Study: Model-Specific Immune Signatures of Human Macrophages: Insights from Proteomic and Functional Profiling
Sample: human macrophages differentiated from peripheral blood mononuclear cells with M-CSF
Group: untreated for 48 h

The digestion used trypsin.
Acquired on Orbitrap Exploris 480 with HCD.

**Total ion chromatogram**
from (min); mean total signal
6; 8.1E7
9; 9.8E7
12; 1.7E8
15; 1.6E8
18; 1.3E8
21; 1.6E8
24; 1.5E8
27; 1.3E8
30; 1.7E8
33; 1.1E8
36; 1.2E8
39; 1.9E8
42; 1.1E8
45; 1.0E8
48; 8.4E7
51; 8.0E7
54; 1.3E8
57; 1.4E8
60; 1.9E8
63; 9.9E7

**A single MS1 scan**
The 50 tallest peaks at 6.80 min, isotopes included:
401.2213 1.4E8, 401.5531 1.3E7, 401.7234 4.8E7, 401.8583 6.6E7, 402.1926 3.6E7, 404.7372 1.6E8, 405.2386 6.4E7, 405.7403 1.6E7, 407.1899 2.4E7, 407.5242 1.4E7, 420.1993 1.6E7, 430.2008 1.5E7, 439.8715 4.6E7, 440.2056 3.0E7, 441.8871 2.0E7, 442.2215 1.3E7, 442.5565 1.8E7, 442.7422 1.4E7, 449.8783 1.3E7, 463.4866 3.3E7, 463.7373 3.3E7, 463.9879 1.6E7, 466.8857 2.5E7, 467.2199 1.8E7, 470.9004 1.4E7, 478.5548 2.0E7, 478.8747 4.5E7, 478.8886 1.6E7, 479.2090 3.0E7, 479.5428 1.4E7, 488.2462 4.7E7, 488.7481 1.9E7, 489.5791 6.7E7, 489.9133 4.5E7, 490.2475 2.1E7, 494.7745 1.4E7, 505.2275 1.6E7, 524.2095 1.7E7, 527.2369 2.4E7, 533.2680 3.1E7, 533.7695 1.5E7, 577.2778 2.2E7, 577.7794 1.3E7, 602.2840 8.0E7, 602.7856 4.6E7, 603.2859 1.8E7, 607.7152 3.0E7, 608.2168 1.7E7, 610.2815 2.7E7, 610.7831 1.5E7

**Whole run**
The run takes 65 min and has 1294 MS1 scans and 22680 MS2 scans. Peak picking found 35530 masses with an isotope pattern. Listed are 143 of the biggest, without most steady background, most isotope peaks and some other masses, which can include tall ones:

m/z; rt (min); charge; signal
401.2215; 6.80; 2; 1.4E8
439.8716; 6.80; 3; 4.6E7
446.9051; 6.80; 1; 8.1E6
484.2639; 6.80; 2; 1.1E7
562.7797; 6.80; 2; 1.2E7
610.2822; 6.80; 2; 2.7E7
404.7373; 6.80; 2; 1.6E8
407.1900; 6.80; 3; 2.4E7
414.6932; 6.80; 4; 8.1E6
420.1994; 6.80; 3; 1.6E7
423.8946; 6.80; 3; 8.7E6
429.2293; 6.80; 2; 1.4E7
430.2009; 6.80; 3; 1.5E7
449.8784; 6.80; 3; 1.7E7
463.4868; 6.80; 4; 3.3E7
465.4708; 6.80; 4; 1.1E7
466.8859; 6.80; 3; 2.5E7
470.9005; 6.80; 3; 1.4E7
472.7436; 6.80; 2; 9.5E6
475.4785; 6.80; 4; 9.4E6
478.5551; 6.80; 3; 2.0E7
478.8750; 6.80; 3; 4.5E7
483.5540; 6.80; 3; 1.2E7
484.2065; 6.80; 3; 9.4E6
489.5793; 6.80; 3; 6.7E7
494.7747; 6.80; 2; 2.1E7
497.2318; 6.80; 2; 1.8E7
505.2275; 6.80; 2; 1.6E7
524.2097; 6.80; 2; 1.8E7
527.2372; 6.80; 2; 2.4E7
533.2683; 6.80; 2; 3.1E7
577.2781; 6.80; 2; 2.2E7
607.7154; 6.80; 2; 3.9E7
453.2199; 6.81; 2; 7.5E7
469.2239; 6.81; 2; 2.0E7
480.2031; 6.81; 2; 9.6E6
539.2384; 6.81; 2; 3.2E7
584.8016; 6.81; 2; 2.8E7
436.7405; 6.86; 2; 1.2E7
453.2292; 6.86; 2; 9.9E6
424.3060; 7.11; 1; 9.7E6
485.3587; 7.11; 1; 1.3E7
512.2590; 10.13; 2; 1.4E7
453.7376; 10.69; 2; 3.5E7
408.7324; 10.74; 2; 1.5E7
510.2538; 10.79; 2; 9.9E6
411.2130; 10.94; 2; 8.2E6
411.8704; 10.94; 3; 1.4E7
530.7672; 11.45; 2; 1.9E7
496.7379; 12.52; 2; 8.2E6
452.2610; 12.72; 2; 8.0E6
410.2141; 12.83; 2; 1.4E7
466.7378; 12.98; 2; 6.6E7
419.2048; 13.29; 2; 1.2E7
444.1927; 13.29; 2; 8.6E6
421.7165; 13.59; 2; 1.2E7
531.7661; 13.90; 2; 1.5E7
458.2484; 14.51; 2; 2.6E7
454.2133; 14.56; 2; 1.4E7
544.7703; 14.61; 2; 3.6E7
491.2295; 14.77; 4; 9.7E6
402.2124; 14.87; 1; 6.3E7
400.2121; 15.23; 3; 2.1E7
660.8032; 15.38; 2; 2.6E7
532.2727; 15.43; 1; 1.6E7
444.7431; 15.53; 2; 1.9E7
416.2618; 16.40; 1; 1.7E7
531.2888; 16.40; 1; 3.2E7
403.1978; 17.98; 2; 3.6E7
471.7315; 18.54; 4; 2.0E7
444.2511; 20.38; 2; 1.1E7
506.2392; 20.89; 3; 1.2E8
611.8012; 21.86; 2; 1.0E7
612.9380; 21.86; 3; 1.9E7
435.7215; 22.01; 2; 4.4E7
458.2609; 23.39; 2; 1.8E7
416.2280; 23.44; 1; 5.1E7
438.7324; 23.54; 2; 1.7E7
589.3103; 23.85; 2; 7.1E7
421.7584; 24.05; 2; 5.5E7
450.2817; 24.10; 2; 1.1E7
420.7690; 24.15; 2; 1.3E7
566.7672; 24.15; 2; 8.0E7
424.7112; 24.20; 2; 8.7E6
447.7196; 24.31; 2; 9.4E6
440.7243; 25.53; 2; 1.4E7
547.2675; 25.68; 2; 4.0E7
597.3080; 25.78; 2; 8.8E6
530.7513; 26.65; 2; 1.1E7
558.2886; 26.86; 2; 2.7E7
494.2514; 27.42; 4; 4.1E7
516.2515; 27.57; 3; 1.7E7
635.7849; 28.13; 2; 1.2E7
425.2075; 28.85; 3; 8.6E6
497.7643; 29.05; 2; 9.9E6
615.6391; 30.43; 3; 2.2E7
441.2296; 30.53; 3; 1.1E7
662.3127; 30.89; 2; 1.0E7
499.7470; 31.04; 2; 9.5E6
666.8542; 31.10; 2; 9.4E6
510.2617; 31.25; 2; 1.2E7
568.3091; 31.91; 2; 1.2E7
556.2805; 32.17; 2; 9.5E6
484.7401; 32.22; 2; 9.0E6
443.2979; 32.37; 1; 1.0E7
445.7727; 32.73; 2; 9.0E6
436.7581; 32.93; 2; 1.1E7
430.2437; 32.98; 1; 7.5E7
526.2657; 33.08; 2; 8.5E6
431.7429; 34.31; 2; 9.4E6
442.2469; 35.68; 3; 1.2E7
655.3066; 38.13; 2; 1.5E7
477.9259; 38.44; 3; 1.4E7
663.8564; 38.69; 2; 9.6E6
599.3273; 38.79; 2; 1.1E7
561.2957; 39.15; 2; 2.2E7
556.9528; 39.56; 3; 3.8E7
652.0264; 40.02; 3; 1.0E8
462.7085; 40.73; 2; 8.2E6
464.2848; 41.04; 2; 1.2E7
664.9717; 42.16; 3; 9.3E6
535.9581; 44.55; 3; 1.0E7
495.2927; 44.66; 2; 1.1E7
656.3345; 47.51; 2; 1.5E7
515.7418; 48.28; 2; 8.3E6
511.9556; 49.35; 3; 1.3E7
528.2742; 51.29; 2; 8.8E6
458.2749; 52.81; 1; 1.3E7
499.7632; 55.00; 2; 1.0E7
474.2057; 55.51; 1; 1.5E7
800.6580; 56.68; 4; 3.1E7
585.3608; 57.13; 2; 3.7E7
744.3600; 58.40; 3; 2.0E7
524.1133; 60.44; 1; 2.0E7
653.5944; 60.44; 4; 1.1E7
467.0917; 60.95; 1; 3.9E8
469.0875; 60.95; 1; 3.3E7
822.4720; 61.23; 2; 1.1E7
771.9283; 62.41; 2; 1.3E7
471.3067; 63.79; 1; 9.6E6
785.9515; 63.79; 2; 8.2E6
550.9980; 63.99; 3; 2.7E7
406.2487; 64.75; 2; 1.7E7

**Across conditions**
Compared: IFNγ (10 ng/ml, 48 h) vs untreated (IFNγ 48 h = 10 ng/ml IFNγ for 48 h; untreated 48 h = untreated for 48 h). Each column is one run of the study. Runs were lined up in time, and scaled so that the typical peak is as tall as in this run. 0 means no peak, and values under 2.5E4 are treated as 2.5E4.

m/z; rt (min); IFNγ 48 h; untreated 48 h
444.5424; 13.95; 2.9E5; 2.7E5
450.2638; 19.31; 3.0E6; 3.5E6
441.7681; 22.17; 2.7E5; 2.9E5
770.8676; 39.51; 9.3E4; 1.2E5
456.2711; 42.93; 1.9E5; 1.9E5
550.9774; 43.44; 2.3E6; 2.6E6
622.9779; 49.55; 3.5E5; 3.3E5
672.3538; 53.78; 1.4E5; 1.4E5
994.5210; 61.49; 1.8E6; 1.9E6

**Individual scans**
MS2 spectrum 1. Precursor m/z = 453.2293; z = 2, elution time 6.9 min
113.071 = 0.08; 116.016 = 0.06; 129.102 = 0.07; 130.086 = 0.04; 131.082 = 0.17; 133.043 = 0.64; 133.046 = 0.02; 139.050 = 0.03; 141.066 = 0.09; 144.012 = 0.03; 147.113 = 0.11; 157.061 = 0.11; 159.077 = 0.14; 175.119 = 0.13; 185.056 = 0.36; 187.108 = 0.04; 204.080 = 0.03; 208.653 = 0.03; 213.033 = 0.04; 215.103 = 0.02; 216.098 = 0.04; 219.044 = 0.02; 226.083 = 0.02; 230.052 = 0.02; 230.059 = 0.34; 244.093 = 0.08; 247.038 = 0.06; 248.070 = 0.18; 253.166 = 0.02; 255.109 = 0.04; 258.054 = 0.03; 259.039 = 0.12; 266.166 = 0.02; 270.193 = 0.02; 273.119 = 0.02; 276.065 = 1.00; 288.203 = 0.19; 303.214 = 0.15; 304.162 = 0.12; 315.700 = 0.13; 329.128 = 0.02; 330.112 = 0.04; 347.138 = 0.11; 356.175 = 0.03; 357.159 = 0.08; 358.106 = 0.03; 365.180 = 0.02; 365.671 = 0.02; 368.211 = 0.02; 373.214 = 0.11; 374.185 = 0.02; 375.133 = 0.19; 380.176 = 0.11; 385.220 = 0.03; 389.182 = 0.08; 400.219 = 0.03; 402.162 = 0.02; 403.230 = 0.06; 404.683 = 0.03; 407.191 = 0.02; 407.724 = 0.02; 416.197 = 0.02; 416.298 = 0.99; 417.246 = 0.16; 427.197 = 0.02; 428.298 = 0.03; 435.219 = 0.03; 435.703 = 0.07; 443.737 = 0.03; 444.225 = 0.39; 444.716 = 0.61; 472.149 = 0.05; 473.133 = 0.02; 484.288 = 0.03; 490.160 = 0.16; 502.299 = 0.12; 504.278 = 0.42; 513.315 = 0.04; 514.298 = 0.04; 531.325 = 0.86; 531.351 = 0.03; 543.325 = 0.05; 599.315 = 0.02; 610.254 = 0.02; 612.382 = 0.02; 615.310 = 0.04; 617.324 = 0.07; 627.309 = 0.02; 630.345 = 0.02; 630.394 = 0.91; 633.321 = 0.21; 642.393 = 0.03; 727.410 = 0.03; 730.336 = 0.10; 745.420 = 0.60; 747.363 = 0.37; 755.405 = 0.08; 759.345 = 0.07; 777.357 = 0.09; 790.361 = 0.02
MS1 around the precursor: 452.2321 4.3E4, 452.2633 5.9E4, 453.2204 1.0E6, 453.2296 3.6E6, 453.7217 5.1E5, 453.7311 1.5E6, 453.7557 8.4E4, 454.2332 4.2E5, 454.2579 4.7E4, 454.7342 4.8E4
Suggested sequence: C[Carbamidomethyl]DVDIRK (confidence 99%)
Assignments:
y1-H2O 129.102
y1-NH3 130.086
a1 133.043
y1 147.113
int DV-CO 187.108
int DV 215.103
a2 248.070
b2-H2O 258.054
y4++ 266.166
int IR 270.193
b2 276.065
y2 303.214
y5++ 315.700
a3 347.138
y6++ 373.214
b3 375.133
b6++ 380.176
int DIR 385.220
y3 416.298
precursor-H2O++ 444.225
precursor-NH3++ 444.716
b4-H2O 472.149
int VDIR 484.288
b4 490.160
y4-H2O 513.315
y4-NH3 514.298
y4 531.325
y5-H2O 612.382
y5 630.394
y6-H2O 727.410
y6 745.420
b6 759.345
Likely also present: GTNESLER [z=2] - b2 159.077, y1 175.119, b3 273.119, y2 304.162, b4 402.162, y3 417.246, y4 504.278, y5 633.321, y6 747.363

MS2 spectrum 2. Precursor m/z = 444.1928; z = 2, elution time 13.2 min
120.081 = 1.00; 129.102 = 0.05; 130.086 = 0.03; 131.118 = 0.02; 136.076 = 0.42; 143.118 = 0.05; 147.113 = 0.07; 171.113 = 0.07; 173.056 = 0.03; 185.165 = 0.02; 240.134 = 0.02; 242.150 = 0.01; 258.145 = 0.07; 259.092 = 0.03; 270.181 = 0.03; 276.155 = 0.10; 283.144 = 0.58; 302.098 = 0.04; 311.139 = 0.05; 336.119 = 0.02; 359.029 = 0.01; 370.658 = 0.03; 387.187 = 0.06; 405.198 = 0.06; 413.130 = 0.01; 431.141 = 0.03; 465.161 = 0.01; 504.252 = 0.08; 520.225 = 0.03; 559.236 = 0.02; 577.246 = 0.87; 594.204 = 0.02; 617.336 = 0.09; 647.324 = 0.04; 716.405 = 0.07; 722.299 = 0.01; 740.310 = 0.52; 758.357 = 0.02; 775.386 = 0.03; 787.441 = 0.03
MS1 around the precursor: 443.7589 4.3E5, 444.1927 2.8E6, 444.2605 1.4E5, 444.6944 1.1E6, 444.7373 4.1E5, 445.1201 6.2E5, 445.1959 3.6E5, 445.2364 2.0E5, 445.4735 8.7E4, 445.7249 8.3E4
Suggested sequence: FYGDEEK (confidence 99%)
Assignments:
F immonium 120.081
y1-H2O 129.102
y1-NH3 130.086
Y immonium 136.076
y1 147.113
int GD 173.056
y2-H2O 258.145
int EE 259.092
y2 276.155
a2 283.144
int GDE 302.098
b2 311.139
int YGD 336.119
y6++ 370.658
y3-H2O 387.187
y3 405.198
int GDEE 431.141
int YGDE 465.161
y4 520.225
y5-H2O 559.236
y5 577.246
y6-H2O 722.299
y6 740.310

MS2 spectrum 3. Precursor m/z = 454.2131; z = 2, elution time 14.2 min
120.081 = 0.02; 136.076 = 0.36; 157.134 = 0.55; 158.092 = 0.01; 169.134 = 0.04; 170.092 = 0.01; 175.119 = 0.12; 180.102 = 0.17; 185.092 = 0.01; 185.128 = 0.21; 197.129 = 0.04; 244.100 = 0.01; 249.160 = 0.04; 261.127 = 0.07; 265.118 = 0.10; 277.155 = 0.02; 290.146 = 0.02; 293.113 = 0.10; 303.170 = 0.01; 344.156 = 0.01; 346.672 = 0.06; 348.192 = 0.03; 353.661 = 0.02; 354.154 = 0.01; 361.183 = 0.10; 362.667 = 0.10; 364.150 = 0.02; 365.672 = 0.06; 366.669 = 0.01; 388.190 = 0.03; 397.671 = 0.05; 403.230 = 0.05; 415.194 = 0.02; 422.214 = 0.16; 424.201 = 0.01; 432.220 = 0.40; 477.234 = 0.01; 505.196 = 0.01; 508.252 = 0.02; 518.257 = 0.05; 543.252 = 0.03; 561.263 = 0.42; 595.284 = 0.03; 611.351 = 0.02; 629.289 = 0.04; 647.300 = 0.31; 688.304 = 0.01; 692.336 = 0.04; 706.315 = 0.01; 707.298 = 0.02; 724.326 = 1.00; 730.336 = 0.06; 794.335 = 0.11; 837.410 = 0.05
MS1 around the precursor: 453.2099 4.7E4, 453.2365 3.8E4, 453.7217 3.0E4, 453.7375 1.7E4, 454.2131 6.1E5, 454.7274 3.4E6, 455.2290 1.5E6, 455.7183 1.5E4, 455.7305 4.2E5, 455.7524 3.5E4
Suggested sequence: LM[Oxidation]EDLDR (confidence 99%)
Assignments:
y1-NH3 158.092
y1 175.119
b2-CH4SO 197.129
b2 261.127
y2 290.146
y6-CH4SO++ 365.672
y6++ 397.671
y3 403.230
precursor-CH4SO++ 422.214
b4 505.196
y4 518.257
y5-H2O 629.289
y5 647.300
y6-CH4SO 730.336
y6 794.335
Likely also present: ALYEAGER [z=2] - b2 185.128, b3 348.192, y3 361.183, y4 432.220, b4 477.234, y5 561.263, y6 724.326, y7 837.410

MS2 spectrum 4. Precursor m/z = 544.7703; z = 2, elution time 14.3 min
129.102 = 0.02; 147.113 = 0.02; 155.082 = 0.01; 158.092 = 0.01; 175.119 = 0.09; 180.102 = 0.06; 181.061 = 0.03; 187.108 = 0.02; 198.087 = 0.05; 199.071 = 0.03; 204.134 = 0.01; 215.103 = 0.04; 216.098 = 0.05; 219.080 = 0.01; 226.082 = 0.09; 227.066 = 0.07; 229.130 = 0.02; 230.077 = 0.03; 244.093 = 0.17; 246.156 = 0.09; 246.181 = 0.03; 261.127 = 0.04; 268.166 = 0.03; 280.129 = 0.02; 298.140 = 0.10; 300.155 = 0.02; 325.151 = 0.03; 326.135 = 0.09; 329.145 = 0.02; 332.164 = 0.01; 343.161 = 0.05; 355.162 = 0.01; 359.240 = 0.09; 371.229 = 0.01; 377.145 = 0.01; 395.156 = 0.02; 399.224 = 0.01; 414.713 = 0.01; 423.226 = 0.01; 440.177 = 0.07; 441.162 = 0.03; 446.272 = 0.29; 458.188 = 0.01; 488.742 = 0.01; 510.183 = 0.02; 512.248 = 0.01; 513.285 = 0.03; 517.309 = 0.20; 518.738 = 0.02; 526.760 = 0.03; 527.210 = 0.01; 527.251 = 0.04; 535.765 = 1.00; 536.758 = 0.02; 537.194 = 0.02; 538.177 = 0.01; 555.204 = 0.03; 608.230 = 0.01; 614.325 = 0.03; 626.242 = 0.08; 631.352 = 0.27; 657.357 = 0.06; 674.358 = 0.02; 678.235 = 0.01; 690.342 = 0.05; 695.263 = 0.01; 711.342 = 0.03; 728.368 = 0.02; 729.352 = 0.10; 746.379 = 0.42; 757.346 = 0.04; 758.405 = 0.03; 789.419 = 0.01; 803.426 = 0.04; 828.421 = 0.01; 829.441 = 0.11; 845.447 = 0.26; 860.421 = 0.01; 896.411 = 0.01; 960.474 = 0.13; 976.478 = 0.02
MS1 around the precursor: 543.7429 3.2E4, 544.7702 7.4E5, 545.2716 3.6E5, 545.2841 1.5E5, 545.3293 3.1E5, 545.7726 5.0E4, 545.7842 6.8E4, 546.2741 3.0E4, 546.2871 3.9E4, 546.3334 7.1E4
Suggested sequence: QDVDNASLAR (confidence 99%)
Assignments:
y1-NH3 158.092
y1 175.119
int DV-CO 187.108
int DV 215.103
a2 216.098
b2-H2O 226.082
b2-NH3 227.066
y2-NH3 229.130
int DN 230.077
b2 244.093
y2 246.156
b3-H2O 325.151
b3-NH3 326.135
int VDN 329.145
b3 343.161
y3 359.240
y8-NH3++ 414.713
y8++ 423.226
b4-H2O 440.177
b4-NH3 441.162
y4 446.272
b4 458.188
y5 517.309
precursor-H2O++ 535.765
b5-NH3 555.204
y6-NH3 614.325
b6-NH3 626.242
y6 631.352
y7-H2O 728.368
y7-NH3 729.352
y7 746.379
y8-NH3 828.421
y8 845.447
b9-H2O 896.411
y9 960.474
Likely also present: IM[Oxidation]ATPEQVGK [z=2] - y1 147.113, y2 204.134, b2 261.127, b3 332.164, y6 657.357, y7 758.405, y8 829.441, y9 976.478

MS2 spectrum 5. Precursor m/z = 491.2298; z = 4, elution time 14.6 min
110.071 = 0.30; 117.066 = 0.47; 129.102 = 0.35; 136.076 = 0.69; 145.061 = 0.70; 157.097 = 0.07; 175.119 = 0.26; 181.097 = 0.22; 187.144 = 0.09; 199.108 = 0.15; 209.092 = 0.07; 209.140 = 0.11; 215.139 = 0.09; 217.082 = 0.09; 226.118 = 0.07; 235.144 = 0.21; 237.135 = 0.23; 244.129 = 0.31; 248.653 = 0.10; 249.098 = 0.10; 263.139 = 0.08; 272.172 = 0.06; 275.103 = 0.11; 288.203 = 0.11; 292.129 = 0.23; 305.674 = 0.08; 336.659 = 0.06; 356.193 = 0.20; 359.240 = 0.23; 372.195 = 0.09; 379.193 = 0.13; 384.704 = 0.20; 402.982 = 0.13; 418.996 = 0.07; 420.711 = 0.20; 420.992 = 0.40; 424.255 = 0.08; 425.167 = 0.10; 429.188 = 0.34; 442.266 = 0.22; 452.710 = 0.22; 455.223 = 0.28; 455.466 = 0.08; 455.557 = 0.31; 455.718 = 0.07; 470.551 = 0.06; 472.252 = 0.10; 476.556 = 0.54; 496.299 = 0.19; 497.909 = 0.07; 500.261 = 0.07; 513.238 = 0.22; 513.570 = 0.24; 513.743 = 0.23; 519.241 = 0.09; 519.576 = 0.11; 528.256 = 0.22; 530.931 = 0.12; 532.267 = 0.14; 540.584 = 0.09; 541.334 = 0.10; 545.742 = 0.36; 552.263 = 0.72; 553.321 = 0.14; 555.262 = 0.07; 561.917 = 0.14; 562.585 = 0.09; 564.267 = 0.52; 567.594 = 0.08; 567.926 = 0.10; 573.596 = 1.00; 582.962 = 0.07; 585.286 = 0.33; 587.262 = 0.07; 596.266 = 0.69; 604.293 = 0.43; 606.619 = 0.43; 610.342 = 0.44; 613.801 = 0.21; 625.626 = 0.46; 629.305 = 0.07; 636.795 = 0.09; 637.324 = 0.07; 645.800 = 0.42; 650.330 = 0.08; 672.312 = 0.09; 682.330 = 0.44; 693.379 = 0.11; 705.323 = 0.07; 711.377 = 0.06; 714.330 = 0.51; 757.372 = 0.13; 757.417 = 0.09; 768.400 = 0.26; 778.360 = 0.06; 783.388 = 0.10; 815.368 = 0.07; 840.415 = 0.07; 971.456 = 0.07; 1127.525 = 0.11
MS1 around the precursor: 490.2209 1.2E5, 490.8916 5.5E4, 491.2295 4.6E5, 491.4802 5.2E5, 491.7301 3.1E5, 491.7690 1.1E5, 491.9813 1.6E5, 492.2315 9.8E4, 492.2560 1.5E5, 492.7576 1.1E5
Suggested sequence: SGVYQHVTGEM[Oxidation]M[Oxidation]GGHAIR (confidence 99%)
Assignments:
H immonium 110.071
a2 117.066
int GV-CO 129.102
Y immonium 136.076
b2 145.061
int GV 157.097
y1 175.119
int HV-CO 209.140
b3-H2O 226.118
int VY-CO 235.144
int HV 237.135
b3 244.129
y4++ 248.653
int VY 263.139
y2 288.203
int YQ 292.129
y6++ 305.674
b6++ 336.659
y3 359.240
y7++ 379.193
y8-CH4SO++ 420.711
int YQH 429.188
y8++ 452.710
y13+++ 476.556
y4 496.299
y10-CH4SO++ 513.743
y14+++ 519.241
y14+++ isotope 519.576
int VYQH 528.256
y10++ 545.742
y5 553.321
y11-CH4SO++ 564.267
y15+++ 573.596
y11-H2O++ 587.262
y11++ 596.266
y16+++ 606.619
y6 610.342
y12-CH4SO++ 613.801
y17+++ 625.626
y12-H2O++ 636.795
y12++ 645.800
b6 672.312
y13-CH4SO++ 682.330
y7-CH4SO 693.379
y13-H2O++ 705.323
y13++ 714.330
y7 757.372
y14++ 778.360
y8-CH4SO 840.415
y11-CH4SO 1127.525

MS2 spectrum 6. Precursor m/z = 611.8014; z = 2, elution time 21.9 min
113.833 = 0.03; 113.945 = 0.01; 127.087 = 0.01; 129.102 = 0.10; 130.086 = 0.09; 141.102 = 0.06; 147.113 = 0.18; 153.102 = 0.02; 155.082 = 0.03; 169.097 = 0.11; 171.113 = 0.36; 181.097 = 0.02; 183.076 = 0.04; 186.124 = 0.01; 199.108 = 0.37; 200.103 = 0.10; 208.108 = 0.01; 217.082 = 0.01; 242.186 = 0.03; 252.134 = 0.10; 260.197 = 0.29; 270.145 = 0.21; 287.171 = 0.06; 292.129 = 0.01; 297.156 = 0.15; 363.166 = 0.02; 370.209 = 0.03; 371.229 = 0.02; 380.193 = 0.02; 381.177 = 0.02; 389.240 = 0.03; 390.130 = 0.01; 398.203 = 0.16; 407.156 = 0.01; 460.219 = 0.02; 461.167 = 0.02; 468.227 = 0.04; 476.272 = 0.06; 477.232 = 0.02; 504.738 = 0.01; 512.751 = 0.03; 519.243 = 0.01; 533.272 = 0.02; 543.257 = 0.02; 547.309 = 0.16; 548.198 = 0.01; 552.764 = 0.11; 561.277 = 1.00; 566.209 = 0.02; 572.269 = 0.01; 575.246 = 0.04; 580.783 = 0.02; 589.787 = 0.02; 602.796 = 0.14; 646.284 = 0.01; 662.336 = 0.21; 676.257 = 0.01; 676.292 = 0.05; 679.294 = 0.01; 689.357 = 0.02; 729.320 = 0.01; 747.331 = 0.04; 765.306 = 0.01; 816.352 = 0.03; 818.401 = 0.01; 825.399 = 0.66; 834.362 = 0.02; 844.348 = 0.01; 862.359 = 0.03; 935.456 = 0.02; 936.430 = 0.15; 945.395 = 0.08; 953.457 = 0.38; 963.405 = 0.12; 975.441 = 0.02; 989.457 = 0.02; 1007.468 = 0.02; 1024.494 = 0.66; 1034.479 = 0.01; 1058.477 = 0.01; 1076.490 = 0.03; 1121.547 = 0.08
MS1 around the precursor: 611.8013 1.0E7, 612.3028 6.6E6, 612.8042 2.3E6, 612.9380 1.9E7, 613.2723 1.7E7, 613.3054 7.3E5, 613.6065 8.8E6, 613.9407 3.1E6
Suggested sequence: TPAQYDASELK (confidence 99%)
Assignments:
y1-H2O 129.102
y1-NH3 130.086
int PA-CO 141.102
y1 147.113
int PA 169.097
a2 171.113
b2-H2O 181.097
b2 199.108
int AQ 200.103
int SE 217.082
y2-H2O 242.186
b3-H2O 252.134
y2 260.197
b3 270.145
int QY 292.129
int PAQ 297.156
int AQY 363.166
a4 370.209
y3-H2O 371.229
b4-H2O 380.193
b4-NH3 381.177
y3 389.240
b4 398.203
int QYD 407.156
int PAQY 460.219
y8-H2O++ 468.227
y4 476.272
y8++ 477.232
y9++ 512.751
b5-H2O 543.257
y5 547.309
y10-NH3++ 552.764
int PAQYD 575.246
precursor-H2O++ 602.796
int PAQYDA 646.284
y6 662.336
b6 676.292
b7-H2O 729.320
b7 747.331
b8-H2O 816.352
y7 825.399
b8 834.362
y8-NH3 936.430
b9-H2O 945.395
y8 953.457
b9 963.405
y9-NH3 1007.468
y9 1024.494
b10-H2O 1058.477
b10 1076.490
y10 1121.547

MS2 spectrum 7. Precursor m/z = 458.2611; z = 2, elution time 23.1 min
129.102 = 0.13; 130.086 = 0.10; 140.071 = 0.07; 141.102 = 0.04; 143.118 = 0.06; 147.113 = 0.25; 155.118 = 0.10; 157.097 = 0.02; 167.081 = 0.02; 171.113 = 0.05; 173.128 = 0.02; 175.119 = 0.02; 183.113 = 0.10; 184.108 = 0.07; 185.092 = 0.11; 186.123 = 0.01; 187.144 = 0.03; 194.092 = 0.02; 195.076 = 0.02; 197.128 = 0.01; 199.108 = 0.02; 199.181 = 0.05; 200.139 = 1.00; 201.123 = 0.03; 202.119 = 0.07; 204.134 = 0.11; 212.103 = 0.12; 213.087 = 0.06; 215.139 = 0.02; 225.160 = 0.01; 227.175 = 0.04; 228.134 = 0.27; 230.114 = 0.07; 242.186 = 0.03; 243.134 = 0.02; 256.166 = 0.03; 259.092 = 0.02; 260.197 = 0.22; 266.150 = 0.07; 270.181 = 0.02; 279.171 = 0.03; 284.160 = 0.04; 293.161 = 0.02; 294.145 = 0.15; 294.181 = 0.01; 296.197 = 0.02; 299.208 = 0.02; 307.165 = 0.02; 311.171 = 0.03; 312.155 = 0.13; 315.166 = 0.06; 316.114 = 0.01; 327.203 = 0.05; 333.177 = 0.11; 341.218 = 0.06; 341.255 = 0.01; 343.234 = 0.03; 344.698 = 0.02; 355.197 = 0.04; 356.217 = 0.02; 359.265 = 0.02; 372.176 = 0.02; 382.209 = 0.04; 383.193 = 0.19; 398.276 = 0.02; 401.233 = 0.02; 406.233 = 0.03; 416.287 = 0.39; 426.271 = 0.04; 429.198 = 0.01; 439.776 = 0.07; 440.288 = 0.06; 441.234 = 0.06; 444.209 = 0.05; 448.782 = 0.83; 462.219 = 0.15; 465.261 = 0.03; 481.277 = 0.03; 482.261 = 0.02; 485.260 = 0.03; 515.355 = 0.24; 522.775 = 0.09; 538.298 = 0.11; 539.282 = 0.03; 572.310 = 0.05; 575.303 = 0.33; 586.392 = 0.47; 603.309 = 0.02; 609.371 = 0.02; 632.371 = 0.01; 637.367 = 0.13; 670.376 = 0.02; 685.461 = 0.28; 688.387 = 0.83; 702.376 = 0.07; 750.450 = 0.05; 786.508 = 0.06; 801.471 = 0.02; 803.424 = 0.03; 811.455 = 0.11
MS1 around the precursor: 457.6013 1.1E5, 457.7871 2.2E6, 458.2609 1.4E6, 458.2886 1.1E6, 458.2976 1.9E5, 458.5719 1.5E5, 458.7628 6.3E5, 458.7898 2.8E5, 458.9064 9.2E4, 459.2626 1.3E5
Suggested sequence: NIILEEGK (confidence 99%)
Assignments:
y1-H2O 129.102
y1-NH3 130.086
y1 147.113
y2-H2O 186.123
a2 200.139
y2 204.134
b2 228.134
y3-H2O 315.166
int EEG 316.114
y3 333.177
b3 341.218
y6++ 344.698
int ILE 356.217
int LEE 372.176
int LEEG 429.198
y4-H2O 444.209
y4 462.219
int ILEE 485.260
y5 575.303
y6-H2O 670.376
y6 688.387
y7 801.471

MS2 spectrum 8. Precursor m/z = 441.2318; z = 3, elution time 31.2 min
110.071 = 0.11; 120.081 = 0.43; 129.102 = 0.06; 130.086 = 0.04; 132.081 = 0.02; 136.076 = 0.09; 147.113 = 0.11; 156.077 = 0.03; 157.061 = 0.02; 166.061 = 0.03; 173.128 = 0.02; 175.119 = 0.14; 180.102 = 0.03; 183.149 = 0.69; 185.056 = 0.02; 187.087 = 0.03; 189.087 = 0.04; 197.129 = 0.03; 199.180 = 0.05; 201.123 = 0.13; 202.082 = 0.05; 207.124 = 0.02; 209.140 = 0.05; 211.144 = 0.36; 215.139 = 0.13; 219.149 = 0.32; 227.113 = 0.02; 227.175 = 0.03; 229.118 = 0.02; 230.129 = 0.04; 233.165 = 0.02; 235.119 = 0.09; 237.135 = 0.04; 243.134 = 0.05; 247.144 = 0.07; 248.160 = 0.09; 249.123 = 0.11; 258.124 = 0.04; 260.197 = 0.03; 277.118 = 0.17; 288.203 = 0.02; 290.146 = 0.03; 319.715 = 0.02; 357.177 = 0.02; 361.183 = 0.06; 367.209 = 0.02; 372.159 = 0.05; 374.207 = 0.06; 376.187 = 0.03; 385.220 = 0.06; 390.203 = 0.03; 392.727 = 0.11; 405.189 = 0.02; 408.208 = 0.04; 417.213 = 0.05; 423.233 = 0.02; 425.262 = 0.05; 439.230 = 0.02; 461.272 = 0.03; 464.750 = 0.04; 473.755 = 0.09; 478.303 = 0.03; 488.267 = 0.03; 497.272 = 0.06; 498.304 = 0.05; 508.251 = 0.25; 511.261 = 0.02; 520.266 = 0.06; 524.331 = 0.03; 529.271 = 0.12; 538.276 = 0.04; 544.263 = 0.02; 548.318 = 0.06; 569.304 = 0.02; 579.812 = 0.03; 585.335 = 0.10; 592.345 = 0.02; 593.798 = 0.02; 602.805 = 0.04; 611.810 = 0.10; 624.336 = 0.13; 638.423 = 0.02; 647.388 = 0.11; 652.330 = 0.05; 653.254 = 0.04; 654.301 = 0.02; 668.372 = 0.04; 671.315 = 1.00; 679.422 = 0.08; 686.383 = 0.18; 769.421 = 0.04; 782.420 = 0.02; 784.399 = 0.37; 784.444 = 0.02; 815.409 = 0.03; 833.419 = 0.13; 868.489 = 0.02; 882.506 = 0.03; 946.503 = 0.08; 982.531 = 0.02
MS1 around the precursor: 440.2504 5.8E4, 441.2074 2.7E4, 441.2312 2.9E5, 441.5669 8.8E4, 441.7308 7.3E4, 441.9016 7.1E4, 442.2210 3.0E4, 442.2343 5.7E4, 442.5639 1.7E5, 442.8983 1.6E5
Suggested sequence: VFELM[Oxidation]TSLHTK (confidence 99%)
Assignments:
H immonium 110.071
F immonium 120.081
y1-H2O 129.102
y1-NH3 130.086
y1 147.113
a2 219.149
b2 247.144
y2 248.160
y3-H2O 367.209
b3 376.187
y3 385.220
int FEL 390.203
y7-H2O++ 408.208
y7++ 417.213
int TSLH 439.230
y8-H2O++ 464.750
y8++ 473.755
y4 498.304
y9-H2O++ 529.271
y9++ 538.276
y10-CH4SO++ 579.812
y5 585.335
y10-H2O++ 602.805
y10++ 611.810
y6-H2O 668.372
y6 686.383
y7-CH4SO 769.421
y7-H2O 815.409
y7 833.419
y8-CH4SO 882.506
y8 946.503

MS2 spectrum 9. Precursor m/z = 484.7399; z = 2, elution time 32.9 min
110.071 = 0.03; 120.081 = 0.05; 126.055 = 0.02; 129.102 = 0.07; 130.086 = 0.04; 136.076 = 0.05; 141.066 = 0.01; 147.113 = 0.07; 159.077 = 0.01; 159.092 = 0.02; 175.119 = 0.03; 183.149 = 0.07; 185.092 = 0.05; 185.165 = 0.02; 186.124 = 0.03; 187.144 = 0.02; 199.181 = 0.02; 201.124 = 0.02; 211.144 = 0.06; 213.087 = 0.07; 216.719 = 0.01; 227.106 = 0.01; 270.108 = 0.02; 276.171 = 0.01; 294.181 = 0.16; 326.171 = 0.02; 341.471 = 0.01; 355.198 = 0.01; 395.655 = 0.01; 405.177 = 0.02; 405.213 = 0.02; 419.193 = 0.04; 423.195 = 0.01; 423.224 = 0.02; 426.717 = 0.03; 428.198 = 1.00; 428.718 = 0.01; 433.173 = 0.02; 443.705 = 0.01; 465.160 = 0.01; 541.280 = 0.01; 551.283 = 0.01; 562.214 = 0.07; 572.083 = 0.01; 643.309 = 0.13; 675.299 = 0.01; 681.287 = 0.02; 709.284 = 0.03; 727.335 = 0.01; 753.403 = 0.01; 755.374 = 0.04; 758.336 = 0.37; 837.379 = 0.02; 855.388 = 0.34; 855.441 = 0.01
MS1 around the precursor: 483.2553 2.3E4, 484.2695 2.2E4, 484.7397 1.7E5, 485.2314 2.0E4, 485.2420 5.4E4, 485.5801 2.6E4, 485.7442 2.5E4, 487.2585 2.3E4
Suggested sequence: LPDGYEFK (confidence 99%)
Assignments:
F immonium 120.081
y1-H2O 129.102
y1-NH3 130.086
Y immonium 136.076
y1 147.113
a2 183.149
int PD-CO 185.092
b2 211.144
int PD 213.087
int PDG 270.108
y2-H2O 276.171
y2 294.181
b3 326.171
y3-H2O 405.213
y7-H2O++ 419.193
y3 423.224
y7++ 428.198
int PDGY 433.173
int DGYE 465.160
int PDGYE 562.214
y5 643.309
b6 675.299
int PDGYEF 709.284
y6 758.336
y7-H2O 837.379
y7 855.388

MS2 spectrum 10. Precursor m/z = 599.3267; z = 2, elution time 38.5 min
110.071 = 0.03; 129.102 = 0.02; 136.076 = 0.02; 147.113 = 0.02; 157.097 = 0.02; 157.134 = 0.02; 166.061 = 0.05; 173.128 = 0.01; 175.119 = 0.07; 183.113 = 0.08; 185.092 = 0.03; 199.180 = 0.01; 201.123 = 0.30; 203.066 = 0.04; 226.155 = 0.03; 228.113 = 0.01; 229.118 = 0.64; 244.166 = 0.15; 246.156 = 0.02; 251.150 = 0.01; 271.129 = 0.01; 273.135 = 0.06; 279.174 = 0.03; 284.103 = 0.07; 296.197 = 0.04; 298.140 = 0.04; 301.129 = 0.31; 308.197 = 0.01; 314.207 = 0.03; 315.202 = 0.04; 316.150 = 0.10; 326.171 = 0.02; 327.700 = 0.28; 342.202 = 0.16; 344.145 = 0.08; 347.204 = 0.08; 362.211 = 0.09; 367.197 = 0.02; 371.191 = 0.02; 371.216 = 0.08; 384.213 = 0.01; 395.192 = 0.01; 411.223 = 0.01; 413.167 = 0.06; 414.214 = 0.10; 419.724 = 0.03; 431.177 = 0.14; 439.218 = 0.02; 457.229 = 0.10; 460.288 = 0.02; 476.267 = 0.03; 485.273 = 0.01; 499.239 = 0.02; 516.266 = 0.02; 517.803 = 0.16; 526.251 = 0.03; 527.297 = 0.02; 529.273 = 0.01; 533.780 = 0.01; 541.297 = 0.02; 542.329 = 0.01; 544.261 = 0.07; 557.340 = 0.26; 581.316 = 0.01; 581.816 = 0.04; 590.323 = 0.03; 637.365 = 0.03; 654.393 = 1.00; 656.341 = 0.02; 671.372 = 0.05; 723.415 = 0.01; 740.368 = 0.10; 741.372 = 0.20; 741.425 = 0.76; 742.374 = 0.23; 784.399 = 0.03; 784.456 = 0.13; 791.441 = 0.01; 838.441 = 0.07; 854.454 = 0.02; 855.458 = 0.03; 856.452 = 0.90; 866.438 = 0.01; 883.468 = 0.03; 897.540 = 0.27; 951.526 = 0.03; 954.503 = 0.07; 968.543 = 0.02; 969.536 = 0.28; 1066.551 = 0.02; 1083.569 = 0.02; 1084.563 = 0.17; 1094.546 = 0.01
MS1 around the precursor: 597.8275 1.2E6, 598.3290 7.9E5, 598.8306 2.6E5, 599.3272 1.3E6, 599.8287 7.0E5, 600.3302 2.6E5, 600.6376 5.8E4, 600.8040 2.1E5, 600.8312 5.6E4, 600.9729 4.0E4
Suggested sequence: LDIDSPPITAR (confidence 99%)
Assignments:
int SP-CO 157.097
y1 175.119
int SP 185.092
a2 201.123
int DS 203.066
b2 229.118
y2 246.156
y5++ 279.174
int IDS-H2O 298.140
int PPI 308.197
a3 314.207
int IDS 316.150
y6++ 327.700
b3 342.202
int DID 344.145
y3 347.204
y7-H2O++ 362.211
y7++ 371.216
y8-H2O++ 419.724
int DIDS 431.177
b4-H2O 439.218
b4 457.229
y4 460.288
y9-H2O++ 476.267
y9++ 485.273
a5 516.266
b5-H2O 526.251
y10-H2O++ 533.780
b5 544.261
y5 557.340
precursor-H2O++ 590.323
y6-NH3 637.365
y6 654.393
y7-H2O 723.415
y7 741.425
y8-H2O 838.441
y8 856.452
y9-H2O 951.526
y9 969.536
y10-H2O 1066.551
y10 1084.563

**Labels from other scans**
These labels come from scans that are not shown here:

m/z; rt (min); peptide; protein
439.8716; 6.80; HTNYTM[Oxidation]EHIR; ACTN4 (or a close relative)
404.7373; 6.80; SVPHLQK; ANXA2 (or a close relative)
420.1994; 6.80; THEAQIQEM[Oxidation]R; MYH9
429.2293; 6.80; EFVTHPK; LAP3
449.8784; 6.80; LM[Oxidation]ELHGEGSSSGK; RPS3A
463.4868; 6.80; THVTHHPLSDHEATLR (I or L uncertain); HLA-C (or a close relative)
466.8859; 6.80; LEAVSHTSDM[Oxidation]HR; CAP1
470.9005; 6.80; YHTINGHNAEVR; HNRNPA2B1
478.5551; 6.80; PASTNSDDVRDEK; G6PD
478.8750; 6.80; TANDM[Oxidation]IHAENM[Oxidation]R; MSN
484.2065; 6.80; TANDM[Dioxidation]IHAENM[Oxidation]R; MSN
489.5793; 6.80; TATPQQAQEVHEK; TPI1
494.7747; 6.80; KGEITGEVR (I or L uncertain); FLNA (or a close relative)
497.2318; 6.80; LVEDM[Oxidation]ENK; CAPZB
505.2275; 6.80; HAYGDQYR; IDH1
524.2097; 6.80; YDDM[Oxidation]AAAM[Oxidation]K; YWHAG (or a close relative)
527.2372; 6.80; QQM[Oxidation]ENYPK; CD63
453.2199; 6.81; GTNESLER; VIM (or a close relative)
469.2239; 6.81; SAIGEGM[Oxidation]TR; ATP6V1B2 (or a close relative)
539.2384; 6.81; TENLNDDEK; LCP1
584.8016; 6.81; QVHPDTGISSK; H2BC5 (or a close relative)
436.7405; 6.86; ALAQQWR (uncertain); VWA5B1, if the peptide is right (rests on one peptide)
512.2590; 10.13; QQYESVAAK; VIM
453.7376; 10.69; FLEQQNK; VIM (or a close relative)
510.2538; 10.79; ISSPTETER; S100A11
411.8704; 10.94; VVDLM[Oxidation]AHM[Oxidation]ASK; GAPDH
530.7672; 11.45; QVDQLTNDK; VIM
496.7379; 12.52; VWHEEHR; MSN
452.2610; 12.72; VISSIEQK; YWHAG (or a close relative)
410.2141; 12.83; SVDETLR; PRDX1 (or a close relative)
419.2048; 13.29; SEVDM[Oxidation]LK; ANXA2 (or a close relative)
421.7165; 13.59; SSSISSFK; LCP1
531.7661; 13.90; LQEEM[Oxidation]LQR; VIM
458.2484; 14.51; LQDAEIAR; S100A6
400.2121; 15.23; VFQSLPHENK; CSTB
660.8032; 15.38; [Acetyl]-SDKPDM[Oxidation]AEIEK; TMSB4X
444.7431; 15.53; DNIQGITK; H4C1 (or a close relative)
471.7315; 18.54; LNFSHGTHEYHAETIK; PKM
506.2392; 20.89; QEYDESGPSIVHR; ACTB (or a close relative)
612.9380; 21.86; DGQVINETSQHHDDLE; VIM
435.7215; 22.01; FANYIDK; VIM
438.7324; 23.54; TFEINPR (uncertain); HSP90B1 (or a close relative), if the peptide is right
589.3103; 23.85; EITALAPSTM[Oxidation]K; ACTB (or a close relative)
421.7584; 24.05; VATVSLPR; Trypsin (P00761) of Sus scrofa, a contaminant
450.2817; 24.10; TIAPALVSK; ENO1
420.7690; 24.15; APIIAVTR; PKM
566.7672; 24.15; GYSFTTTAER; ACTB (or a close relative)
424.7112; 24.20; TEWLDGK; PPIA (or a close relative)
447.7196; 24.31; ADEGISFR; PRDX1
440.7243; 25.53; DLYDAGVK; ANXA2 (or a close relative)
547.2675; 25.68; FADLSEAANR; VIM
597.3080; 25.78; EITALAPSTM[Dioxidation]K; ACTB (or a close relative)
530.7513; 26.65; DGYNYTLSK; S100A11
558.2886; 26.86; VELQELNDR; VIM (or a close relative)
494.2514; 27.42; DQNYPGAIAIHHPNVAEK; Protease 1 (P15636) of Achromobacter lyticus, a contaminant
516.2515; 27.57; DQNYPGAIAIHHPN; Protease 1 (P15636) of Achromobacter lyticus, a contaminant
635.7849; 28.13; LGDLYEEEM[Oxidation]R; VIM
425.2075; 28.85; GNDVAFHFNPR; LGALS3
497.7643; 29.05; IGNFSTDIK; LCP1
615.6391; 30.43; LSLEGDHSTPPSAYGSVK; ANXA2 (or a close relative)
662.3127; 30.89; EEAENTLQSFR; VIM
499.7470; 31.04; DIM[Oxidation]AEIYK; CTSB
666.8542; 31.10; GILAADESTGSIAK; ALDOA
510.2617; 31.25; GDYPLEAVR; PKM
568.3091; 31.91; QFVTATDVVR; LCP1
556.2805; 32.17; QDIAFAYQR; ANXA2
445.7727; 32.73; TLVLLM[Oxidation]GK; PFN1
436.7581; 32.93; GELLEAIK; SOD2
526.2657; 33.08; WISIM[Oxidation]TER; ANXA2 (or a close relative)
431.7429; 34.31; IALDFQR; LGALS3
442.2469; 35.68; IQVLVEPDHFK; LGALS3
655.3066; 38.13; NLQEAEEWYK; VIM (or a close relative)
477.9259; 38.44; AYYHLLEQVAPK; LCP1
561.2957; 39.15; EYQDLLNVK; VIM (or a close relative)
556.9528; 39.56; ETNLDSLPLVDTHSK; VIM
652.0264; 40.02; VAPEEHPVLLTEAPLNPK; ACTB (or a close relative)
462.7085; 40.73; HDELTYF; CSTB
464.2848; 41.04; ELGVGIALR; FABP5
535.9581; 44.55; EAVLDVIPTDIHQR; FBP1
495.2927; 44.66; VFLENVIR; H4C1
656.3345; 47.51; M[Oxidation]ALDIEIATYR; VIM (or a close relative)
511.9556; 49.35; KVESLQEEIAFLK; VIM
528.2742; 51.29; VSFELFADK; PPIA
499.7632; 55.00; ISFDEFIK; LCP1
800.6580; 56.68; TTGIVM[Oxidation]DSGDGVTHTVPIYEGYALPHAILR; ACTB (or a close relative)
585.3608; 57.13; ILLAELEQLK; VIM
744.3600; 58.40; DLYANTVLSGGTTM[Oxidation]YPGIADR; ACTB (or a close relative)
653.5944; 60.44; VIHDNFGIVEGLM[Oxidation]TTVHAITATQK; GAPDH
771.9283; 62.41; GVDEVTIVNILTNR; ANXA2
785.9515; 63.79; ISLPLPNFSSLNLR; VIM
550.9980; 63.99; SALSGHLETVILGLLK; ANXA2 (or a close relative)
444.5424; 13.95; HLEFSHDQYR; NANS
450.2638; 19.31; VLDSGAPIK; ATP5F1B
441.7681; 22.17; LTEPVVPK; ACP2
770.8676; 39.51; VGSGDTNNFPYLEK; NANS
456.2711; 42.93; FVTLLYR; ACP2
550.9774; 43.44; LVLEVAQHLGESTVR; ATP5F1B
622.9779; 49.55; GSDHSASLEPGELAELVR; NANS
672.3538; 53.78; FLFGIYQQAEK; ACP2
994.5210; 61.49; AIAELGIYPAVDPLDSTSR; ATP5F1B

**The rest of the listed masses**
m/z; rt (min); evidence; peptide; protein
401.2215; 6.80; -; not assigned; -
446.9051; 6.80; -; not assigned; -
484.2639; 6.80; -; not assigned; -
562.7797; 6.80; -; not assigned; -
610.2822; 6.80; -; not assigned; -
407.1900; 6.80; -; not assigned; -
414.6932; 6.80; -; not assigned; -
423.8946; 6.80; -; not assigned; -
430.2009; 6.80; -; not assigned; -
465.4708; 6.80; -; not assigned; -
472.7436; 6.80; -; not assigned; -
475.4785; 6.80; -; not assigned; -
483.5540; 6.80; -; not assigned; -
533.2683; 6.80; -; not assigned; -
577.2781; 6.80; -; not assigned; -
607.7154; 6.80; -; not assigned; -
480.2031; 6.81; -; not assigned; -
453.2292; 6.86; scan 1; C[Carbamidomethyl]DVDIRK; ACTB (or a close relative)
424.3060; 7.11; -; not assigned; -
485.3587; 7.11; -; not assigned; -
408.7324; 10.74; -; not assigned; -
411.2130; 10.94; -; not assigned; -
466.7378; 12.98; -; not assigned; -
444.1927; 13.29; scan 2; FYGDEEK; CALR
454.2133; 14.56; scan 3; LM[Oxidation]EDLDR; S100A6
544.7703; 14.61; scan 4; QDVDNASLAR; VIM
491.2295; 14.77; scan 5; SGVYQHVTGEM[Oxidation]M[Oxidation]GGHAIR; CTSB
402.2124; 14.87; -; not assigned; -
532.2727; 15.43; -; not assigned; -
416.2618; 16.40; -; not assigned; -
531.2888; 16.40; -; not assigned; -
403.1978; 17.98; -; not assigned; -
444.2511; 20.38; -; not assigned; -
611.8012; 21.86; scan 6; TPAQYDASELK; ANXA2 (or a close relative)
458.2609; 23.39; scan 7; NIILEEGK; CFL1
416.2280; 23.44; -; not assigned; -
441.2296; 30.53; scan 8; VFELM[Oxidation]TSLHTK; PSME1
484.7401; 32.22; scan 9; LPDGYEFK; LGALS1
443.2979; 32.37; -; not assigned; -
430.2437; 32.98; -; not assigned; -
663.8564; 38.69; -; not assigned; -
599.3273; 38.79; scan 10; LDIDSPPITAR; PKM
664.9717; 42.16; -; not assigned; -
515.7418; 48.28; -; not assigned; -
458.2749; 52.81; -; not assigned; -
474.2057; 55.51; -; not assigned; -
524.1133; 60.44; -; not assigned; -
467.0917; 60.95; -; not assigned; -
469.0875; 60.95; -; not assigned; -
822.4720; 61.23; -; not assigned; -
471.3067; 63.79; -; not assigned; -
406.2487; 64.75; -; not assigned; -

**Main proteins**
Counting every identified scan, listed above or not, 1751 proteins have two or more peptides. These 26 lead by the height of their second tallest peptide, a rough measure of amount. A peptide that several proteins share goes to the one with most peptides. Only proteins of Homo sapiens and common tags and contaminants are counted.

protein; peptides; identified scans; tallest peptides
Actin, cytoplasmic 1 (ACTB, P60709); 52; 161; 2.2E8 1.2E8 1.0E8
Vimentin (VIM, P08670); 60; 198; 7.5E7 5.8E7 4.4E7
Annexin A2 (ANXA2, P07355); 30; 62; 1.6E8 2.7E7 2.2E7
Cystatin-B (CSTB, P04080); 13; 24; 5.7E7 2.1E7 8.2E6
Histone H2B type 1-D (H2BC5, P58876) (or a close relative); 9; 10; 2.8E7 1.9E7 5.7E6
Protease 1 (P15636, Achromobacter lyticus), a common contaminant; 26; 50; 4.1E7 1.7E7 6.0E6
Plastin-2 (LCP1, P13796); 44; 82; 3.2E7 1.4E7 1.4E7
Pyruvate kinase PKM (PKM, P14618); 30; 59; 2.0E7 1.4E7 1.3E7
Protein S100-A6 (S100A6, P06703); 4; 7; 2.6E7 1.4E7 8.1E4
Glyceraldehyde-3-phosphate dehydrogenase (GAPDH, P04406); 24; 47; 1.4E7 1.1E7 9.1E6
Alpha-enolase (ENO1, P06733); 27; 45; 1.3E7 1.1E7 6.4E6
Histone H4 (H4C1, P62805); 10; 15; 1.9E7 1.1E7 5.6E6
Fructose-1,6-bisphosphatase 1 (FBP1, P09467); 17; 35; 1.7E7 1.0E7 6.3E6
Protein S100-A11 (S100A11, P31949); 7; 15; 1.1E7 9.9E6 9.2E6
Cathepsin B (CTSB, P07858); 14; 28; 9.7E6 9.5E6 2.4E6
Galectin-3 (LGALS3, P17931); 15; 30; 1.2E7 9.4E6 8.6E6
Peroxiredoxin-1 (PRDX1, Q06830); 14; 23; 1.4E7 9.4E6 7.6E6
Elongation factor 1-alpha 1 (EEF1A1, P68104) (or a close relative); 19; 39; 9.6E6 8.8E6 5.3E6
Peptidyl-prolyl cis-trans isomerase A (PPIA, P62937); 10; 19; 8.8E6 8.7E6 7.4E6
Calreticulin (CALR, P27797); 18; 38; 4.7E7 8.6E6 5.2E6
Moesin (MSN, P26038); 30; 45; 4.5E7 8.2E6 8.0E6
14-3-3 protein gamma (YWHAG, P61981); 7; 7; 1.8E7 8.0E6 4.9E6
Macrophage-capping protein (CAPG, P40121); 15; 26; 1.3E7 7.3E6 4.5E6
Cofilin-1 (CFL1, P23528); 10; 22; 1.8E7 7.3E6 5.7E6
Fructose-bisphosphate aldolase A (ALDOA, P04075); 25; 40; 9.4E6 7.1E6 5.7E6
Superoxide dismutase [Mn], mitochondrial (SOD2, P04179); 16; 36; 1.1E7 7.1E6 5.0E6

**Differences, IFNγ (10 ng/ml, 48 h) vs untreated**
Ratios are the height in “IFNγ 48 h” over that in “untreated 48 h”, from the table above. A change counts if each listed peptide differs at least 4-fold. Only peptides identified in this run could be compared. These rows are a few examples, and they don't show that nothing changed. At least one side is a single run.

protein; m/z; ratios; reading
N-acetylneuraminate-9-phosphate synthase (NANS, Q9NR45); 622.9779, 444.5424, 770.8676; 1.1, 1.1, 0.78; no clear difference
Lysosomal acid phosphatase (ACP2, P11117); 441.7681, 456.2711, 672.3538; 0.93, 1, 1; no clear difference
ATP synthase F(1) complex subunit beta, mitochondrial (ATP5F1B, P06576); 450.2638, 550.9774, 994.5210; 0.86, 0.88, 0.95; no clear difference